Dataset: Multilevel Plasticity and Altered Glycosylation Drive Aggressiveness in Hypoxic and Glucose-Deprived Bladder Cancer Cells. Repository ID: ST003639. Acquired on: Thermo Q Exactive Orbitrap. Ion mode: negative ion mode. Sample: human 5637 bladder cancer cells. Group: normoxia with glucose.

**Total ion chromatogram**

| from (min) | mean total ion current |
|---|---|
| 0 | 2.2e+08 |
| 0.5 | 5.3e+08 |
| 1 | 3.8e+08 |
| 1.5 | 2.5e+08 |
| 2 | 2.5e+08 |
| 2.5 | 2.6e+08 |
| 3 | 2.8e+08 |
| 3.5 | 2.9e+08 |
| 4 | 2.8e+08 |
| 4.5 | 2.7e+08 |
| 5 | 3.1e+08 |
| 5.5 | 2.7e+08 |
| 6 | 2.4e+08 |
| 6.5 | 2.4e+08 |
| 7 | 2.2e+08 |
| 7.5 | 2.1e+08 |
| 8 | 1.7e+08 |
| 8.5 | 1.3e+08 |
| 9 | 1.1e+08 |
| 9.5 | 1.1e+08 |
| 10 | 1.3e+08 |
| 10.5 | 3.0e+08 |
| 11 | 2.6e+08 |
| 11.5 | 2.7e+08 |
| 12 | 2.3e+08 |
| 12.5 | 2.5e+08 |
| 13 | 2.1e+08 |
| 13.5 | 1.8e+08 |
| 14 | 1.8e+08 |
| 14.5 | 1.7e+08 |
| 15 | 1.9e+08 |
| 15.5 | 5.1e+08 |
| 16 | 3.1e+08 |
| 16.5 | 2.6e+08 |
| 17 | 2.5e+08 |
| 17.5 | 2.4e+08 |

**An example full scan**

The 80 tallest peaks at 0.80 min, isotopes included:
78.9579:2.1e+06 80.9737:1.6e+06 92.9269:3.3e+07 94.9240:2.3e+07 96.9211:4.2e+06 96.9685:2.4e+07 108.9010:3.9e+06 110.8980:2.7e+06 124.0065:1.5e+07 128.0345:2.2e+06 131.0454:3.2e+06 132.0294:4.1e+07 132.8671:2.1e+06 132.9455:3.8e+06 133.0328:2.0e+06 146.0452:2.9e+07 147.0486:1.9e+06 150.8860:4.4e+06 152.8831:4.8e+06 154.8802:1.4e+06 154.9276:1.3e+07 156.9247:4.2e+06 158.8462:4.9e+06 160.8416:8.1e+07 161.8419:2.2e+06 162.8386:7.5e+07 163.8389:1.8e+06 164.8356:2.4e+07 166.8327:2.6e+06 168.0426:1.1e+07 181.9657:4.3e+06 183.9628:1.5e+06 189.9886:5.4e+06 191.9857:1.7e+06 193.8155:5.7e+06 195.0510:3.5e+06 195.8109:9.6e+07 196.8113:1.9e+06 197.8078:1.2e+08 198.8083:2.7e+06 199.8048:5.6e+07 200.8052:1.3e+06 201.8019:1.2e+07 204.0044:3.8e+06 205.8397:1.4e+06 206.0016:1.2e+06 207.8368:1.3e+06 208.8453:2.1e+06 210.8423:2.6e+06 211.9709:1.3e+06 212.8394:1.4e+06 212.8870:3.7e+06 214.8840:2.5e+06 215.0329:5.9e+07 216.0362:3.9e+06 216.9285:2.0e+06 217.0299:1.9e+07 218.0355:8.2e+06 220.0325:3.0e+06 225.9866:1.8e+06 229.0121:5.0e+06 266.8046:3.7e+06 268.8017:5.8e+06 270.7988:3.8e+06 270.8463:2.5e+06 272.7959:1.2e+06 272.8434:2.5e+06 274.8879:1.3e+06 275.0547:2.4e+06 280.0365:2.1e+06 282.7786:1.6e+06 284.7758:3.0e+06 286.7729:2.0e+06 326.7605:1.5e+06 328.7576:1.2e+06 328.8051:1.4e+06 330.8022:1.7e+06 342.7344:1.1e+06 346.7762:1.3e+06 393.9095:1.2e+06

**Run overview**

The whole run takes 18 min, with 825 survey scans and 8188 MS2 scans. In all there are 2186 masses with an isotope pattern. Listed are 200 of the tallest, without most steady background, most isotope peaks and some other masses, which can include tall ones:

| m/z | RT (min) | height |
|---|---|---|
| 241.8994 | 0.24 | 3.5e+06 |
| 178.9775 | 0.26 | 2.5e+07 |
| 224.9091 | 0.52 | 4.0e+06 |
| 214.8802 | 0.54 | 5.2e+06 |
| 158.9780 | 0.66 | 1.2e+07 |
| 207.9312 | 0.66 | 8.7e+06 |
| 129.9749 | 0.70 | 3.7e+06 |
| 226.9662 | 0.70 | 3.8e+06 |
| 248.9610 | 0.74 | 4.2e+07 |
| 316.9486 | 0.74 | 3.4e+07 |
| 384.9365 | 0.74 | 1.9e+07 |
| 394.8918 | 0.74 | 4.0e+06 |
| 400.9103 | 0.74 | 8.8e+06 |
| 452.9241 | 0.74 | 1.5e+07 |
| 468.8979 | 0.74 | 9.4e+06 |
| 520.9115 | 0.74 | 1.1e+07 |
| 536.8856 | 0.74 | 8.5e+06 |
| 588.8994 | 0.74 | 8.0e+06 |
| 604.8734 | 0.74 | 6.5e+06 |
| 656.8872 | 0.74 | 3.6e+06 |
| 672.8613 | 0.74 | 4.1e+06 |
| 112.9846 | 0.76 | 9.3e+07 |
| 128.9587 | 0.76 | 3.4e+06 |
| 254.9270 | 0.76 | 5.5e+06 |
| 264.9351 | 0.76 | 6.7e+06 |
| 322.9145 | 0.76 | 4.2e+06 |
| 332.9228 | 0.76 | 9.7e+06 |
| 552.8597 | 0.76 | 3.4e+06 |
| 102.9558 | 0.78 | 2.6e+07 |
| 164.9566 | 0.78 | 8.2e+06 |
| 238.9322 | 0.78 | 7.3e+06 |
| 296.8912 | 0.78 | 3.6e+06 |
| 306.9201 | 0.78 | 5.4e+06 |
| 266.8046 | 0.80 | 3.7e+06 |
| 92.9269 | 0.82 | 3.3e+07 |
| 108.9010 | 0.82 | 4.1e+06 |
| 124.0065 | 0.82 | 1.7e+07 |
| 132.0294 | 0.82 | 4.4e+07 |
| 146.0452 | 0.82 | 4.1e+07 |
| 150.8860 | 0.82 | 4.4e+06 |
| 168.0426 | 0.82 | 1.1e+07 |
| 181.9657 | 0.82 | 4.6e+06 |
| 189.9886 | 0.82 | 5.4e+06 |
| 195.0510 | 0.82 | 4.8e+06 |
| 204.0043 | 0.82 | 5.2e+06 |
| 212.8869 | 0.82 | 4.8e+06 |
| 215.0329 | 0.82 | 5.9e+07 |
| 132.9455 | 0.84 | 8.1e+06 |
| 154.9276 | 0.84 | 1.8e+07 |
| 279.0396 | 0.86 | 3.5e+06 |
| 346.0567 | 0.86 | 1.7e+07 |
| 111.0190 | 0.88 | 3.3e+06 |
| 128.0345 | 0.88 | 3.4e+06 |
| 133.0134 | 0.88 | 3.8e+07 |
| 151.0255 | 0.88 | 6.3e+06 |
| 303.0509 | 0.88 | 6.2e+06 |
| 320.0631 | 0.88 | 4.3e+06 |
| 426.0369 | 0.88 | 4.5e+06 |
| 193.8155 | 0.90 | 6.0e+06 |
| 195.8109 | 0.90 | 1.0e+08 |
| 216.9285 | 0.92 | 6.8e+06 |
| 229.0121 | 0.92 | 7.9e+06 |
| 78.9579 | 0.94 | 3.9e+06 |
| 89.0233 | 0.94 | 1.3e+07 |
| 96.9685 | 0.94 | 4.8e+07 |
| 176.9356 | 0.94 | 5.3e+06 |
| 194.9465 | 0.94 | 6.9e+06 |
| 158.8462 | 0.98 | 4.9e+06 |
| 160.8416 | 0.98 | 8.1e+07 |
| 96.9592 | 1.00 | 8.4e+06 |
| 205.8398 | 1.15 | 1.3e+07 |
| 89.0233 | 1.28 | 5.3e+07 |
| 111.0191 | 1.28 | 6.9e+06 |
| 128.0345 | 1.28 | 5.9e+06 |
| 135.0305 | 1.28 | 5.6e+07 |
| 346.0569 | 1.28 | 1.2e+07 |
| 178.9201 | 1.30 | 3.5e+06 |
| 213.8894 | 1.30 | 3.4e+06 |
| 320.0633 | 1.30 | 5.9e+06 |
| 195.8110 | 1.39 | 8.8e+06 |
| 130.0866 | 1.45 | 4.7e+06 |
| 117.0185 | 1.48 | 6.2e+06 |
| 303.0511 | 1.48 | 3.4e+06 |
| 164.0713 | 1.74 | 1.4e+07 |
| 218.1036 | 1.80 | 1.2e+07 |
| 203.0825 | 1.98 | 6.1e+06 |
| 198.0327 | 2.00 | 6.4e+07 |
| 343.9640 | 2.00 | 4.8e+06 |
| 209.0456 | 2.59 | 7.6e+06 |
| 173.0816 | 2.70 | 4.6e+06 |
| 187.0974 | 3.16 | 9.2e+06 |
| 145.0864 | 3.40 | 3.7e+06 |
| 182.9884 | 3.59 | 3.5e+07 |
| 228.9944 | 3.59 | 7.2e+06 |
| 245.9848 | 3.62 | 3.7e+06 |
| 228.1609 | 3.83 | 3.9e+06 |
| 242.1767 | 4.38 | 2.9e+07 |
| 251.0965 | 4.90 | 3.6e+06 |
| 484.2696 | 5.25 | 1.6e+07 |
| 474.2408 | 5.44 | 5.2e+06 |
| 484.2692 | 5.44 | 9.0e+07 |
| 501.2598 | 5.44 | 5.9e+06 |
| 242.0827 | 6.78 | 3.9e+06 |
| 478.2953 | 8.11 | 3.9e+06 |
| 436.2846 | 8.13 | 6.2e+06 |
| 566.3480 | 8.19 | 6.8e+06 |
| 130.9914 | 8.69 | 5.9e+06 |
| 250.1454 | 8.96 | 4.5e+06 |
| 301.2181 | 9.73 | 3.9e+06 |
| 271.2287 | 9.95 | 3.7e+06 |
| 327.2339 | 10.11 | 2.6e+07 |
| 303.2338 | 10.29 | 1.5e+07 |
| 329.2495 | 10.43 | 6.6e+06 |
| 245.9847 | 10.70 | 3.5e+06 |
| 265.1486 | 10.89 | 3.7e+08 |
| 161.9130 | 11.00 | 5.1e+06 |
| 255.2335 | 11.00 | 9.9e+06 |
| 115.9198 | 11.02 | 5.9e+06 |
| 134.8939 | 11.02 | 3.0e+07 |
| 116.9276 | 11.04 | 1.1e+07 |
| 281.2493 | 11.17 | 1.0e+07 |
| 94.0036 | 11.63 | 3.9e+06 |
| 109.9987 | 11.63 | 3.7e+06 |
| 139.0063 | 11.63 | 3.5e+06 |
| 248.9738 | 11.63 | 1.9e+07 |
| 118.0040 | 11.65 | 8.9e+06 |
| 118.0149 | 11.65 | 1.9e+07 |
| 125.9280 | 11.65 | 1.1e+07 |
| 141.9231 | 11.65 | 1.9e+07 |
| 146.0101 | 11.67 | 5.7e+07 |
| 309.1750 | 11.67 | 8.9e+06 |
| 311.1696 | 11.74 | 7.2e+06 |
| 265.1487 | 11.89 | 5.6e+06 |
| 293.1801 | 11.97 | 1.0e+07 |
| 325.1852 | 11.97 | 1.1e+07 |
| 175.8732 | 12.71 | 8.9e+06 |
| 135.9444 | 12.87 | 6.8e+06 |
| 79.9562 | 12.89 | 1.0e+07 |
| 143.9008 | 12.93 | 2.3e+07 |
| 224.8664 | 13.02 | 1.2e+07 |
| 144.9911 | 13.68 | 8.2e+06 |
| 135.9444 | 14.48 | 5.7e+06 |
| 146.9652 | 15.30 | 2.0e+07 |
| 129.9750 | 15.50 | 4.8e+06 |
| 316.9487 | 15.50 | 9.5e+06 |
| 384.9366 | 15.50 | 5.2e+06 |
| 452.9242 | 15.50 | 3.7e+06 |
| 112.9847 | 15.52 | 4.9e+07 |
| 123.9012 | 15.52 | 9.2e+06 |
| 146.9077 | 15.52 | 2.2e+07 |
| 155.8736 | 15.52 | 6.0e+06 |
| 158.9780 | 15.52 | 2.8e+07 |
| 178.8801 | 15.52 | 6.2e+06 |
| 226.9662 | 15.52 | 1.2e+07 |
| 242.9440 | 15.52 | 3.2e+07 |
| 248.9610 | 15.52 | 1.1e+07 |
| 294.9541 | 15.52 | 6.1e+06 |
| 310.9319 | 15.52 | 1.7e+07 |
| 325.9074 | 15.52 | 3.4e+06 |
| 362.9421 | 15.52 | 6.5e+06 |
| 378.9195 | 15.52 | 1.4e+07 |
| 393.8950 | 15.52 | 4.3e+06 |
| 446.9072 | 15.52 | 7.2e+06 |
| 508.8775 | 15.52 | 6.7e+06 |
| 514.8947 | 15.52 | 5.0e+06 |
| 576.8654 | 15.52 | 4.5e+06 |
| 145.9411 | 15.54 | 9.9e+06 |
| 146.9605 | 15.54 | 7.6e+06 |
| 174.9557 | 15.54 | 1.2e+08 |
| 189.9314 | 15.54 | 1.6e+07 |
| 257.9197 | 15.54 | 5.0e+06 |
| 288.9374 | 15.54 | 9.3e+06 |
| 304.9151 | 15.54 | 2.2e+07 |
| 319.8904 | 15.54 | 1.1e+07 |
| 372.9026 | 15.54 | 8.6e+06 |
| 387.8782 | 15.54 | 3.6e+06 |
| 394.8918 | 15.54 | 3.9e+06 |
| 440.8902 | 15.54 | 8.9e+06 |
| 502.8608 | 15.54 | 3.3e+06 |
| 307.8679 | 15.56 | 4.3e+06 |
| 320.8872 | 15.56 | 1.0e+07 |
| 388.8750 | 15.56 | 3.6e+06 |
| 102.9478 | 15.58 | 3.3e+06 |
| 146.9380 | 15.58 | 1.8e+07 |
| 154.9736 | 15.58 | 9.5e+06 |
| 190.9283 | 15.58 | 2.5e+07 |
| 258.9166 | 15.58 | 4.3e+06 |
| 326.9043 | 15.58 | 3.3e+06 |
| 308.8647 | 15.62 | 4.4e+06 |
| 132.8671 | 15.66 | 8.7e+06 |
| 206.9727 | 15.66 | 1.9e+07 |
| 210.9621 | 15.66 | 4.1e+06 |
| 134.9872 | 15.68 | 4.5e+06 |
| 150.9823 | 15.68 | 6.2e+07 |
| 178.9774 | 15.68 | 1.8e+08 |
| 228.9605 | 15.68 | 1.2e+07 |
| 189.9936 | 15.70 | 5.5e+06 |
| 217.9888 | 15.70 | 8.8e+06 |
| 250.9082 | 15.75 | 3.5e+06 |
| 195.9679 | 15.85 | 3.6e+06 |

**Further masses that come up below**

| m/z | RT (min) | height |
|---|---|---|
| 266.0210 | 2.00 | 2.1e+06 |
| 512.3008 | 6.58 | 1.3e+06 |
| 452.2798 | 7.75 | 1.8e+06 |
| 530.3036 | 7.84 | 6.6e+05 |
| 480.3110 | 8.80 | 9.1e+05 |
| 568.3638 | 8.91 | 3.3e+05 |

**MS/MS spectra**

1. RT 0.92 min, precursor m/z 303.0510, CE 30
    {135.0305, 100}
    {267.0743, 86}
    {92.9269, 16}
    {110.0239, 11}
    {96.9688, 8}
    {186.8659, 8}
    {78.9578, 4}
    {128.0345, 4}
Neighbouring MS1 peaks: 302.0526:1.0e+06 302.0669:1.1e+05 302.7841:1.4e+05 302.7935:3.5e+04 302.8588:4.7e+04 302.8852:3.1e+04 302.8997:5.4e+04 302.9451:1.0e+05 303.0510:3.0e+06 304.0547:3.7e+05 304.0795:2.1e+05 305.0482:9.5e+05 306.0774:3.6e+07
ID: Ion C10H12ClN4O5-, likely [M+Cl]- of C10H12N4O5; structure open. Confidence 0.96.
Assigned peaks: 135.0305: C4H7O5- (C6H5ClN4 lost); 267.0743: C10H11N4O5- (HCl lost)

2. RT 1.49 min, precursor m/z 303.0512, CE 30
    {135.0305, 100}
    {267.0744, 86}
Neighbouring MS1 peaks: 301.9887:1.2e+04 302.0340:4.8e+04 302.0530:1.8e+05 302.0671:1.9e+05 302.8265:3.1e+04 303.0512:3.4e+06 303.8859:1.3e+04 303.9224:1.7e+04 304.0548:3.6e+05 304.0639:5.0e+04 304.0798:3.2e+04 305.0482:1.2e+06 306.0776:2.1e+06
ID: Tentatively Inosine, O=c1nc[nH]c2c1ncn2C1OC(CO)C(O)C1O (C10H12N4O5, [M+Cl]-). Confidence 0.59.
Ranked candidates for C10H12N4O5 [M+Cl]-: 0.59 Inosine, O=c1nc[nH]c2c1ncn2C1OC(CO)C(O)C1O; 0.41 not listed
Assigned peaks: 135.0305: C4H7O5- (C6H5ClN4 lost); 267.0744: C10H11N4O5- (HCl lost)

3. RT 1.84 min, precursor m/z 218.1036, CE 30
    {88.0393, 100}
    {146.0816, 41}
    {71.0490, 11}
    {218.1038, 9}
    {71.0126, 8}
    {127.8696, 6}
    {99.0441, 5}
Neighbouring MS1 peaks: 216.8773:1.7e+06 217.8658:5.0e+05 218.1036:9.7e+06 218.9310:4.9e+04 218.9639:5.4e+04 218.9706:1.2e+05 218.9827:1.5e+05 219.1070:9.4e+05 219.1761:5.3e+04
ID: Best structure, with high confidence: pantothenic acid, CC(C)(CO)C(O)C(=O)NCCC(=O)O (C9H17NO5, [M-H]-).

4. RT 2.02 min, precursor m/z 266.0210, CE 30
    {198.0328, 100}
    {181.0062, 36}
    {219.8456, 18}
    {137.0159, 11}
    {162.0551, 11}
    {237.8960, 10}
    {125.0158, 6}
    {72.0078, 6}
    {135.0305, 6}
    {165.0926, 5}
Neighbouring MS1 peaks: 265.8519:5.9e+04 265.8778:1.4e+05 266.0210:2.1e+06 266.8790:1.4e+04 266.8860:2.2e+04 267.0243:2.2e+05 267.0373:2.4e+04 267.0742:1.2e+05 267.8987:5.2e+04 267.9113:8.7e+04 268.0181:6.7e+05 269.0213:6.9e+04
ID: Tentatively 2-Chloro-phenylalanine, NC(Cc1ccccc1Cl)C(=O)O (C9H10ClNO2, [M-H+HCOONa]-). This ion alone may not settle the call. Confidence 0.51.
Assigned peaks: 162.0551: C7H9NNaO2- (C3HClO2 lost); 181.0062: C9H6ClO2- (CH4NNaO2 lost); 198.0328: C9H9ClNO2- (CHNaO2 lost)

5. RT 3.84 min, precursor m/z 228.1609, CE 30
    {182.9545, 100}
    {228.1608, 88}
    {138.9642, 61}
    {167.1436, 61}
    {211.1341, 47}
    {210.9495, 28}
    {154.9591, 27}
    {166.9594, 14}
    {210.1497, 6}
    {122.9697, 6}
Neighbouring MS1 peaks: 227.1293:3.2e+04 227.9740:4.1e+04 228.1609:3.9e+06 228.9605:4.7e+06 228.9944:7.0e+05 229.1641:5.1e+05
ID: Ion C12H22NO3-, likely [M-H]- of C12H23NO3; structure open. Much of the strong signal is not assigned to this ion. The spectrum may be mixed.

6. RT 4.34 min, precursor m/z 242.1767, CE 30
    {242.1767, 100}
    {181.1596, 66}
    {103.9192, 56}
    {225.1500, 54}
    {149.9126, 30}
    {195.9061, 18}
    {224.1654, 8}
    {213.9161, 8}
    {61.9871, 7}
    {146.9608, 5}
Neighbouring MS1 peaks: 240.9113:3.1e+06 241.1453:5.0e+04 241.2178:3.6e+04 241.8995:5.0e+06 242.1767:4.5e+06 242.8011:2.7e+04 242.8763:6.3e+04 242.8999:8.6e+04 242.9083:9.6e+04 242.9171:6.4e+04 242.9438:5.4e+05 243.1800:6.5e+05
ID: Ion C13H24NO3-, likely [M-H]- of C13H25NO3; structure open. Confidence 0.99.
Ranked candidates for C13H25NO3 [M-H]-: 0.21 13-amino-13-oxotridecanoic acid, NC(=O)CCCCCCCCCCCC(=O)O (in silico); 0.79 not listed
Assigned peaks: 181.1596: C12H21O- (CH3NO2 lost); 224.1654: C13H22NO2- (H2O lost); 225.1500: C13H21O3- (NH3 lost); 242.1767: precursor

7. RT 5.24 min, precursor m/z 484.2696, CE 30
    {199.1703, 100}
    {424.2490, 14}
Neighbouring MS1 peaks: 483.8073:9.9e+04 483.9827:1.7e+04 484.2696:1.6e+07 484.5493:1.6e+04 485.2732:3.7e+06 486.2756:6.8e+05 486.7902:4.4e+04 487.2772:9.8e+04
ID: [M+HCOO]- of LPC 12:0, C20H42NO7P (rule-based lipid annotation).
Assigned peaks: 199.1703: C12H23O2-; 424.2490: C19H39NO7P- (C2H4O2 lost)

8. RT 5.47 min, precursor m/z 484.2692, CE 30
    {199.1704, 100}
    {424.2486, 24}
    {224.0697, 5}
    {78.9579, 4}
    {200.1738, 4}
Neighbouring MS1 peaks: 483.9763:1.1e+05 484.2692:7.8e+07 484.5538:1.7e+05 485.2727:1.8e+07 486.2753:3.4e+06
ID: lysophosphatidylcholine; LPC 12:0; C20H42NO7P; [M+HCOO]-.
Assigned peaks: 199.1704: C12H23O2-; 224.0697: C7H15NO5P-; 424.2486: C19H39NO7P- (C2H4O2 lost)

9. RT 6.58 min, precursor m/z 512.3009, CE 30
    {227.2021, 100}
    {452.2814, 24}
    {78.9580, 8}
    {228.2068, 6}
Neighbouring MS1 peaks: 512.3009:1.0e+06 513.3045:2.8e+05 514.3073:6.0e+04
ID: Level 3: LPC 14:0 | C22H46NO7P | [M+HCOO]-. Branching and the place of the chain on the backbone are not determined.
Assigned peaks: 227.2021: C14H27O2-; 452.2814: C21H43NO7P- (C2H4O2 lost)

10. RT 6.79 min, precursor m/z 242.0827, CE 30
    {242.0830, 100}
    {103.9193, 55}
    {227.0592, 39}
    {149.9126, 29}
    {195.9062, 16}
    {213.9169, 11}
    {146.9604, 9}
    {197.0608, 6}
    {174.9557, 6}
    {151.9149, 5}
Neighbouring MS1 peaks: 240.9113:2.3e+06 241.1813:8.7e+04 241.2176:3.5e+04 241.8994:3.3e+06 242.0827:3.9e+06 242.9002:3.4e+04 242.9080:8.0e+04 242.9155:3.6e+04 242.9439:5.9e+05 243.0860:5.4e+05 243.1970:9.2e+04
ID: Ion C14H12NO3-, likely [M-H]- of C14H13NO3; structure open.

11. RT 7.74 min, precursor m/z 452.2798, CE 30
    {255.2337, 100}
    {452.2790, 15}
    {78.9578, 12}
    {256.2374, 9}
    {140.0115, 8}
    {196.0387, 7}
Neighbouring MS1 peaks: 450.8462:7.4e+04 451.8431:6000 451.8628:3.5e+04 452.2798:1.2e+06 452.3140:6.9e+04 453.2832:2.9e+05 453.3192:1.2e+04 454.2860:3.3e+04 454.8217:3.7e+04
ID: LPE 16:0, C21H44NO7P, [M-H]-; lysophosphatidylethanolamine by its class-specific fragments.
Assigned peaks: 140.0115: C2H7NO4P-; 196.0387: C5H11NO5P-; 255.2337: C16H31O2- (C5H12NO5P lost); 452.2790: precursor

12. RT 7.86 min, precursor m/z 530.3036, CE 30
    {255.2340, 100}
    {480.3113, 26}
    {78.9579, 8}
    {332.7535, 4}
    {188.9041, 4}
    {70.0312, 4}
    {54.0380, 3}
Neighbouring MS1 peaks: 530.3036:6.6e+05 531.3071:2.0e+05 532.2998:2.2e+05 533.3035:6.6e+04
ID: Likely the lipid LPC 16:0 (C24H50NO7P, [M+Cl]-). Confidence 0.83.
Assigned peaks: 255.2340: C16H31O2-

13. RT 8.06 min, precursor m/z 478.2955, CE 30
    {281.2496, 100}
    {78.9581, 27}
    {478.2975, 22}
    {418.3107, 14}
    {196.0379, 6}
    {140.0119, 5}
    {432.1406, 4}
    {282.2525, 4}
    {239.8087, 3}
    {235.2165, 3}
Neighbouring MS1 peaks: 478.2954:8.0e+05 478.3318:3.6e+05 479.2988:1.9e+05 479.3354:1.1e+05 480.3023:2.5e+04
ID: LPE 18:1, C23H46NO7P, [M-H]-; lysophosphatidylethanolamine by its class-specific fragments. Double-bond position and branching are not determined.
Assigned peaks: 140.0119: C2H7NO4P-; 196.0379: C5H11NO5P-; 281.2496: C18H33O2- (C5H12NO5P lost); 478.2975: precursor

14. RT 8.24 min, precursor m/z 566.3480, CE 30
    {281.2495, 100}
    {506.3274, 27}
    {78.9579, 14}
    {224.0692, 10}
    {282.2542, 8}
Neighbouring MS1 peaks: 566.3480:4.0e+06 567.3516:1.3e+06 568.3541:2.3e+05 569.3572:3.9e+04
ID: [M+HCOO]- of LPC 18:1, C26H52NO7P (rule-based lipid annotation).
Assigned peaks: 224.0692: C7H15NO5P-; 281.2495: C18H33O2-; 506.3274: C25H49NO7P- (C2H4O2 lost)

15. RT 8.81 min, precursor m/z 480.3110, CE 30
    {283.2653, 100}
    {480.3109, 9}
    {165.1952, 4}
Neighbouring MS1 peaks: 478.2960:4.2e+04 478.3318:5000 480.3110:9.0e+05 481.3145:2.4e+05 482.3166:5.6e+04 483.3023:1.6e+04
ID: Tentatively the lipid LPE 18:0 (C23H48NO7P, [M-H]-). A better scan would help confirm this. Confidence 0.67.
Assigned peaks: 283.2653: C18H35O2- (C5H12NO5P lost); 480.3109: precursor

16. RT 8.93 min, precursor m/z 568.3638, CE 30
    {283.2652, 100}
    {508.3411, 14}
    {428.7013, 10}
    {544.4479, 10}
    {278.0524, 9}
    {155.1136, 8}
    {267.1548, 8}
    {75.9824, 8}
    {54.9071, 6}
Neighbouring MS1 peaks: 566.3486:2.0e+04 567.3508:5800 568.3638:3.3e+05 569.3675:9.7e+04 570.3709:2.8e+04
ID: Lipid: LPC 18:0 (C26H54NO7P, [M+HCOO]-).
Assigned peaks: 283.2652: C18H35O2-; 508.3411: C25H51NO7P- (C2H4O2 lost)

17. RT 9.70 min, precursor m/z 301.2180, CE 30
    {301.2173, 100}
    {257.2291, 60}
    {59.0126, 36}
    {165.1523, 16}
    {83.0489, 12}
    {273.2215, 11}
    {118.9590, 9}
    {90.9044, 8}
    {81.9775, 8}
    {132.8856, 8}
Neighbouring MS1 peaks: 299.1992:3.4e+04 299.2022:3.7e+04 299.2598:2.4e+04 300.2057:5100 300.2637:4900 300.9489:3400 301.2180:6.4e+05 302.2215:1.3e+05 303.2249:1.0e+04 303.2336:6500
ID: Ion C20H29O2-, likely [M-H]- of C20H30O2; structure open.

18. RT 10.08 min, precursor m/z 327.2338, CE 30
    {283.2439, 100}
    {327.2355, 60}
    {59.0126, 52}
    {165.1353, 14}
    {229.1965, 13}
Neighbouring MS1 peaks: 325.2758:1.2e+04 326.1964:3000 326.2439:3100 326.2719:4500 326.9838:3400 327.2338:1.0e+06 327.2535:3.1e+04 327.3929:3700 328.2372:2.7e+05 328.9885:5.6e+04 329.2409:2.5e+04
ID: Lipid FA 22:6 (C22H32O2, [M-H]-); chains and positions are not fixed. Confidence 0.95.
Assigned peaks: 229.1965: C17H25- (C5H6O2 lost); 283.2439: C21H31- (CO2 lost); 327.2355: precursor

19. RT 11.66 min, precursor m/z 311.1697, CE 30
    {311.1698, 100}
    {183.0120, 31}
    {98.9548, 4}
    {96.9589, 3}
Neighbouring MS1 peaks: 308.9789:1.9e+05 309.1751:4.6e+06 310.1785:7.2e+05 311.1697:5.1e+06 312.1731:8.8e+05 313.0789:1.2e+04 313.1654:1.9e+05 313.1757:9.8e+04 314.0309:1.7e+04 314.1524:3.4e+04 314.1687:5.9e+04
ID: Ion C17H27O3S-, likely [M-H]- of C17H28O3S; structure open. Confidence 0.93. Class: Benzene and substituted derivatives. A better scan would help confirm this.
Ranked candidates for C17H28O3S [M-H]-: 0.12 4-undecan-3-ylbenzenesulfonic acid, CCCCCCCCC(CC)c1ccc(S(=O)(=O)O)cc1; 0.10 4-undecan-6-ylbenzenesulfonic acid, CCCCCC(CCCCC)c1ccc(S(=O)(=O)O)cc1; 0.06 C11-LAS, CCCCCCC(CCCC)c1ccc(S(=O)(=O)O)cc1; 0.06 4-undecan-2-ylbenzenesulfonic acid, CCCCCCCCCC(C)c1ccc(S(=O)(=O)O)cc1; 0.66 not listed
Assigned peaks: 183.0120: C8H7O3S- (C9H20 lost); 311.1698: precursor

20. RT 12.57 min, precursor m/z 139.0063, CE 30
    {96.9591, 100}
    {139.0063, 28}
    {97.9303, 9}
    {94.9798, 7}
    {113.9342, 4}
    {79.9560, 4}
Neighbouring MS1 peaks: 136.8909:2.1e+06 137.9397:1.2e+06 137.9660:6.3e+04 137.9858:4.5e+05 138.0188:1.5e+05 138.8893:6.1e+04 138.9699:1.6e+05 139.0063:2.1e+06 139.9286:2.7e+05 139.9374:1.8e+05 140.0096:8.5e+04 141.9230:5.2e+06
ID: Ion C3H7O4S-, likely [M-H]- of C3H8O4S; structure open.

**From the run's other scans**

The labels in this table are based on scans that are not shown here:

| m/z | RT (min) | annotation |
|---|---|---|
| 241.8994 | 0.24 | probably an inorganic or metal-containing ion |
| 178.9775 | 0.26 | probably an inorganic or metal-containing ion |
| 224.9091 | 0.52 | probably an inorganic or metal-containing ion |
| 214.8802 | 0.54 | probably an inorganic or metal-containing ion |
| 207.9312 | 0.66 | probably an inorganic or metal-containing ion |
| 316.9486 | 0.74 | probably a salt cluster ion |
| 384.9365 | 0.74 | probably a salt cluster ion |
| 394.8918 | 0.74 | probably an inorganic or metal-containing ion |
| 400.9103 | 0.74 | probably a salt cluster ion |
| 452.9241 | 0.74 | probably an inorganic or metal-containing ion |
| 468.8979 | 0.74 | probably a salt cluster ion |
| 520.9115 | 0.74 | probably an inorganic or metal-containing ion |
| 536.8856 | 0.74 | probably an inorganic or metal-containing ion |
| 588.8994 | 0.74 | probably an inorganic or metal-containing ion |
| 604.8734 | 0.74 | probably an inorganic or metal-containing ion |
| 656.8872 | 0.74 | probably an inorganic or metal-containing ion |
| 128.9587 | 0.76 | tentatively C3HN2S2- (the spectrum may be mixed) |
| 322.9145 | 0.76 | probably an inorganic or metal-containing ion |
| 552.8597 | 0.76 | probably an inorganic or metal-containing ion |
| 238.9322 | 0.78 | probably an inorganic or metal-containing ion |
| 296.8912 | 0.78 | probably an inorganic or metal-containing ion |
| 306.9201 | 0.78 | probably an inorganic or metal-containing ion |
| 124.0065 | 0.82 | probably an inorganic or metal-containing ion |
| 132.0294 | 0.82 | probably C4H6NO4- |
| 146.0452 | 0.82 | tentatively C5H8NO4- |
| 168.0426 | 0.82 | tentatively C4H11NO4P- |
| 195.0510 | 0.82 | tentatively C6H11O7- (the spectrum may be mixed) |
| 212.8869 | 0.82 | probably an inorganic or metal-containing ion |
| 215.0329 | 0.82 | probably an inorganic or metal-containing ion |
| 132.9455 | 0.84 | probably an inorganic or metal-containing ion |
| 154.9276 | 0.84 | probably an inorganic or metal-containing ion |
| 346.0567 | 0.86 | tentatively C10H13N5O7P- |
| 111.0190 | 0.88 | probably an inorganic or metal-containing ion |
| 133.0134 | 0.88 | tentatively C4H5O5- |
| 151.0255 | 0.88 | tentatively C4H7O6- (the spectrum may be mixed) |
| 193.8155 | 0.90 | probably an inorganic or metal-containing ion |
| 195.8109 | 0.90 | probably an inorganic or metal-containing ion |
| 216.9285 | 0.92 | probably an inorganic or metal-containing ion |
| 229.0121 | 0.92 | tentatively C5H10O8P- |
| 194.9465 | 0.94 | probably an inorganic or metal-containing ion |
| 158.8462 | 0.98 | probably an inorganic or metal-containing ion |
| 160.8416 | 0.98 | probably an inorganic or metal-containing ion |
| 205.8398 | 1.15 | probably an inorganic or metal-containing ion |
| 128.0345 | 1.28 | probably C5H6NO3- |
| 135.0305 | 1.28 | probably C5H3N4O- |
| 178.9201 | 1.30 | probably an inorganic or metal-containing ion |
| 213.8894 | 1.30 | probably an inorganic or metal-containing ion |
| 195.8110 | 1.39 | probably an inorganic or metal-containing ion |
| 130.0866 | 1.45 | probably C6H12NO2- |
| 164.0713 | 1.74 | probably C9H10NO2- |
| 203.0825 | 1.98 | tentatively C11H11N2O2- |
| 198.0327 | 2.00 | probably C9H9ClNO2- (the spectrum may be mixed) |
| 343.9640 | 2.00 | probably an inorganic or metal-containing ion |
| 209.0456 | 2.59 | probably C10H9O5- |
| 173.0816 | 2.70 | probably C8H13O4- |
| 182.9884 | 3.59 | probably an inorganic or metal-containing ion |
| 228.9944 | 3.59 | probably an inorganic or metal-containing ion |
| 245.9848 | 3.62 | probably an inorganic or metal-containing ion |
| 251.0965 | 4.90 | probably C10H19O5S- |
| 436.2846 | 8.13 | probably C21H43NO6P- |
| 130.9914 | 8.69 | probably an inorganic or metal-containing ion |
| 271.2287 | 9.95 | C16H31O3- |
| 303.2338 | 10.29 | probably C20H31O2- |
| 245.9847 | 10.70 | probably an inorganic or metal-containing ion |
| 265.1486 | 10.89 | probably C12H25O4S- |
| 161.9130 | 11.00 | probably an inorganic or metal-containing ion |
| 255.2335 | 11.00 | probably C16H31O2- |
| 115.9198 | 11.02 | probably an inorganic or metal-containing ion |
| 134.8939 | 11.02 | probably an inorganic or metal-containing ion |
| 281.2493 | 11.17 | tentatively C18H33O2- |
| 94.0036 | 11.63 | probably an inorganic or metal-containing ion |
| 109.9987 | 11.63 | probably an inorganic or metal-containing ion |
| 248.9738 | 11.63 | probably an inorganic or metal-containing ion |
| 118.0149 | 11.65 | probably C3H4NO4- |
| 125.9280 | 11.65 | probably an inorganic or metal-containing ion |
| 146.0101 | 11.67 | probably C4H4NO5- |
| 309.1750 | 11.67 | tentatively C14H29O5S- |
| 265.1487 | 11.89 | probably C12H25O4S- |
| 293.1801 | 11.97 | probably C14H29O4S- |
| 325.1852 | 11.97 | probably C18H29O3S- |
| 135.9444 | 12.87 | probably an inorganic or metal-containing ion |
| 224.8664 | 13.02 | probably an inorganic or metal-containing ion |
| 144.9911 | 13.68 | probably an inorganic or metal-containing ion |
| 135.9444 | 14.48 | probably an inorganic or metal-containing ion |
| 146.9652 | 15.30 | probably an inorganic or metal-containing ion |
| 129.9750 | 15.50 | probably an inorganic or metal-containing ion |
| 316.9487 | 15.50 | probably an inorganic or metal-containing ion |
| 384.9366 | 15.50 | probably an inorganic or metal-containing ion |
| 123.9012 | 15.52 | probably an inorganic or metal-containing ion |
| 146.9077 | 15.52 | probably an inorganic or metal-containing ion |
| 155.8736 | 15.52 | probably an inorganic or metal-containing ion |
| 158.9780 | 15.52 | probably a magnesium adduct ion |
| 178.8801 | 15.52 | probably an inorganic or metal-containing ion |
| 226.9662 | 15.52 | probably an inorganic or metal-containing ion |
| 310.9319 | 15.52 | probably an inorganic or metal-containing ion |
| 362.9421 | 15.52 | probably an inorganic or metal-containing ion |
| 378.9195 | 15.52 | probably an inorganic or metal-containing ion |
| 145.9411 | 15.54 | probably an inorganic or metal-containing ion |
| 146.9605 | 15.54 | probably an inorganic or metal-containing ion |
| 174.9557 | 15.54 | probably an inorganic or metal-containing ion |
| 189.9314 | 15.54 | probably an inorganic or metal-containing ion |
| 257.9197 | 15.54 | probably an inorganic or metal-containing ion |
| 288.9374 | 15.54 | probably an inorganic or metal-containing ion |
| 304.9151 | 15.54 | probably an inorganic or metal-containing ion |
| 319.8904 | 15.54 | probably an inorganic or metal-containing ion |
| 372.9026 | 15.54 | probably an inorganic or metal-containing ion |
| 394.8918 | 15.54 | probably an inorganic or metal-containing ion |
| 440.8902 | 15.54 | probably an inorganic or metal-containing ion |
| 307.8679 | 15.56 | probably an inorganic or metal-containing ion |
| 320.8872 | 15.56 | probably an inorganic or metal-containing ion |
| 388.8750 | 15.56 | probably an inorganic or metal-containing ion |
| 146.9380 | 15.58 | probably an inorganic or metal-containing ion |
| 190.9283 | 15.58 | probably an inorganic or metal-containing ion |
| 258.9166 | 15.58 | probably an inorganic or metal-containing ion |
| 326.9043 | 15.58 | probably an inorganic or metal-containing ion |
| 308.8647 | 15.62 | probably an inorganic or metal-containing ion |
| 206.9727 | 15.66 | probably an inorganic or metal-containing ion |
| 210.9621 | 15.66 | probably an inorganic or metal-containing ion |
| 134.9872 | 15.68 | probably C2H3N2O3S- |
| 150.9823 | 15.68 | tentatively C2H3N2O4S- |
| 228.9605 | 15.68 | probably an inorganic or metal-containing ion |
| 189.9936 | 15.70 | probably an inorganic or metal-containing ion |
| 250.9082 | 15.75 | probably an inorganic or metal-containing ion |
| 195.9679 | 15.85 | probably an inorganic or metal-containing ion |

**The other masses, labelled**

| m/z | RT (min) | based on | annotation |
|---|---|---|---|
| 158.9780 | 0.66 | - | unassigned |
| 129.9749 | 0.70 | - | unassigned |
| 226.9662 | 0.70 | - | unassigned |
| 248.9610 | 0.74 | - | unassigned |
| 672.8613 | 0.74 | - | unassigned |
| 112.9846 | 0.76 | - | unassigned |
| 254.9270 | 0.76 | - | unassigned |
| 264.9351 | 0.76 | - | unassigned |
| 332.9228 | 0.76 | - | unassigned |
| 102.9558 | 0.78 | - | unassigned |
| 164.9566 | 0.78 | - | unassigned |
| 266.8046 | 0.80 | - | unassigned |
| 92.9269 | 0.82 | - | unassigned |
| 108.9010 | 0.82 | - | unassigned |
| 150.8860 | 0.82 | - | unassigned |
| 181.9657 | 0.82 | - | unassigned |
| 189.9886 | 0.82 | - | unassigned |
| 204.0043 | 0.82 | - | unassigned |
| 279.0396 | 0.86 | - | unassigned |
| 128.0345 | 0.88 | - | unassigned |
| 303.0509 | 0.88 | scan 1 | probably C10H12N4O5 [M+Cl]- |
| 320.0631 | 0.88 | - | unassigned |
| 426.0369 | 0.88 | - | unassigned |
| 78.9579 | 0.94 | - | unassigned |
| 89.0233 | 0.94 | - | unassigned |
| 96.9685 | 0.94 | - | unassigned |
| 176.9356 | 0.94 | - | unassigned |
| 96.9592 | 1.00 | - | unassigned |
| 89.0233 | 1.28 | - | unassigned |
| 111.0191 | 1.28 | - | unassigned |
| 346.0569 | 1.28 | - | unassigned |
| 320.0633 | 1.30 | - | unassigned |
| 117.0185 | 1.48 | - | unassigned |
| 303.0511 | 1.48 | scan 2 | tentatively Inosine, C10H12N4O5 [M+Cl]- |
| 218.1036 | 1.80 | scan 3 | likely pantothenic acid, C9H17NO5 [M-H]- |
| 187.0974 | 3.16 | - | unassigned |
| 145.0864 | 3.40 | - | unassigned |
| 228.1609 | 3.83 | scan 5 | probably C12H23NO3 [M-H]- (the spectrum may be mixed) |
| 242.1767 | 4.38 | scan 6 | probably C13H25NO3 [M-H]- |
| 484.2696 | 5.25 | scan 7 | LPC 12:0, C20H42NO7P [M+HCOO]- |
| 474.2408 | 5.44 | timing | probably [M+Cl]- of the molecule that gives 484.2692 (LPC 12:0) |
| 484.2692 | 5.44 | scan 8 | LPC 12:0, C20H42NO7P [M+HCOO]- |
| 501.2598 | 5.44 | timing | probably [M+NO3]- of the molecule that gives 484.2692 (LPC 12:0) |
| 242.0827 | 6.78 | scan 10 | probably C14H13NO3 [M-H]- |
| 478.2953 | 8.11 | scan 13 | LPE 18:1, C23H46NO7P [M-H]- |
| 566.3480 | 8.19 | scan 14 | LPC 18:1, C26H52NO7P [M+HCOO]- |
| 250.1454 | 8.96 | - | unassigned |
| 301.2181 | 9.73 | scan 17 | probably C20H30O2 [M-H]- |
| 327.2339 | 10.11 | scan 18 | FA 22:6, C22H32O2 [M-H]- |
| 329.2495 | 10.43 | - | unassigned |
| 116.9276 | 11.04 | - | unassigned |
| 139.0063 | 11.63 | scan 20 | probably C3H8O4S [M-H]- |
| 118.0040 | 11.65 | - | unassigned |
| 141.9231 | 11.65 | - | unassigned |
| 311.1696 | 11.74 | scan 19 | probably C17H28O3S [M-H]- |
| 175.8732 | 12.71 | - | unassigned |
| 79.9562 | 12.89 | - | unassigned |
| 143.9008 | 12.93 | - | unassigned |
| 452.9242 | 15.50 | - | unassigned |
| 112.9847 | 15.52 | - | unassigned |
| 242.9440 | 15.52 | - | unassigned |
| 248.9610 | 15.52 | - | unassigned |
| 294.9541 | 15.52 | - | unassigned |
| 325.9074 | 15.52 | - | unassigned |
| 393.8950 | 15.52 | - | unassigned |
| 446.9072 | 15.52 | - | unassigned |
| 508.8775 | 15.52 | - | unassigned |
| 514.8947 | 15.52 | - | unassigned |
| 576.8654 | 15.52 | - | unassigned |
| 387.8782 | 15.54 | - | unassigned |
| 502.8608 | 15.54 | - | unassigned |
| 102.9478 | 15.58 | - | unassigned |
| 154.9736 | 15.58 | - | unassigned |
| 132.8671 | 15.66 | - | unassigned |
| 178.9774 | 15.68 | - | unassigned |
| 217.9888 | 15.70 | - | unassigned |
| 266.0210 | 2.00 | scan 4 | tentatively 2-Chloro-phenylalanine, C9H10ClNO2 [M-H+HCOONa]-, often an added standard |
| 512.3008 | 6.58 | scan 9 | LPC 14:0, C22H46NO7P [M+HCOO]- |
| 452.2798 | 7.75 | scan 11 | LPE 16:0, C21H44NO7P [M-H]- |
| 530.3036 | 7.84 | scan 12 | likely LPC 16:0, C24H50NO7P [M+Cl]- |
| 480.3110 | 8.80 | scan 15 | tentatively LPE 18:0, C23H48NO7P [M-H]- |
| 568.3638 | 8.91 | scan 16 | LPC 18:0, C26H54NO7P [M+HCOO]- |

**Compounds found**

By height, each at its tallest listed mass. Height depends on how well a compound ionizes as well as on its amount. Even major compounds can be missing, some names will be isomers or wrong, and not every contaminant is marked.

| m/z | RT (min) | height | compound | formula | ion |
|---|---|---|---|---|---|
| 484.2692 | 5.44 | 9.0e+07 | LPC 12:0 | C20H42NO7P | [M+HCOO]- |
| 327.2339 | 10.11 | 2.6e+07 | FA 22:6 | C22H32O2 | [M-H]- |
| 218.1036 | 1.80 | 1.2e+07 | likely pantothenic acid | C9H17NO5 | [M-H]- |
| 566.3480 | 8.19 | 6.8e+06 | LPC 18:1 | C26H52NO7P | [M+HCOO]- |
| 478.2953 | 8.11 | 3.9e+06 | LPE 18:1 | C23H46NO7P | [M-H]- |
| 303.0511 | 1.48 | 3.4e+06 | tentatively Inosine | C10H12N4O5 | [M+Cl]- |
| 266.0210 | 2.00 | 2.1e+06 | tentatively 2-Chloro-phenylalanine, often an added standard | C9H10ClNO2 | [M-H+HCOONa]- |
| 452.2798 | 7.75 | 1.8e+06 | LPE 16:0 | C21H44NO7P | [M-H]- |
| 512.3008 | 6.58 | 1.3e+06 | LPC 14:0 | C22H46NO7P | [M+HCOO]- |
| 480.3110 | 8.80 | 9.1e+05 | tentatively LPE 18:0 | C23H48NO7P | [M-H]- |
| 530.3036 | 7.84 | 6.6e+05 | likely LPC 16:0 | C24H50NO7P | [M+Cl]- |
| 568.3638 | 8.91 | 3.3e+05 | LPC 18:0 | C26H54NO7P | [M+HCOO]- |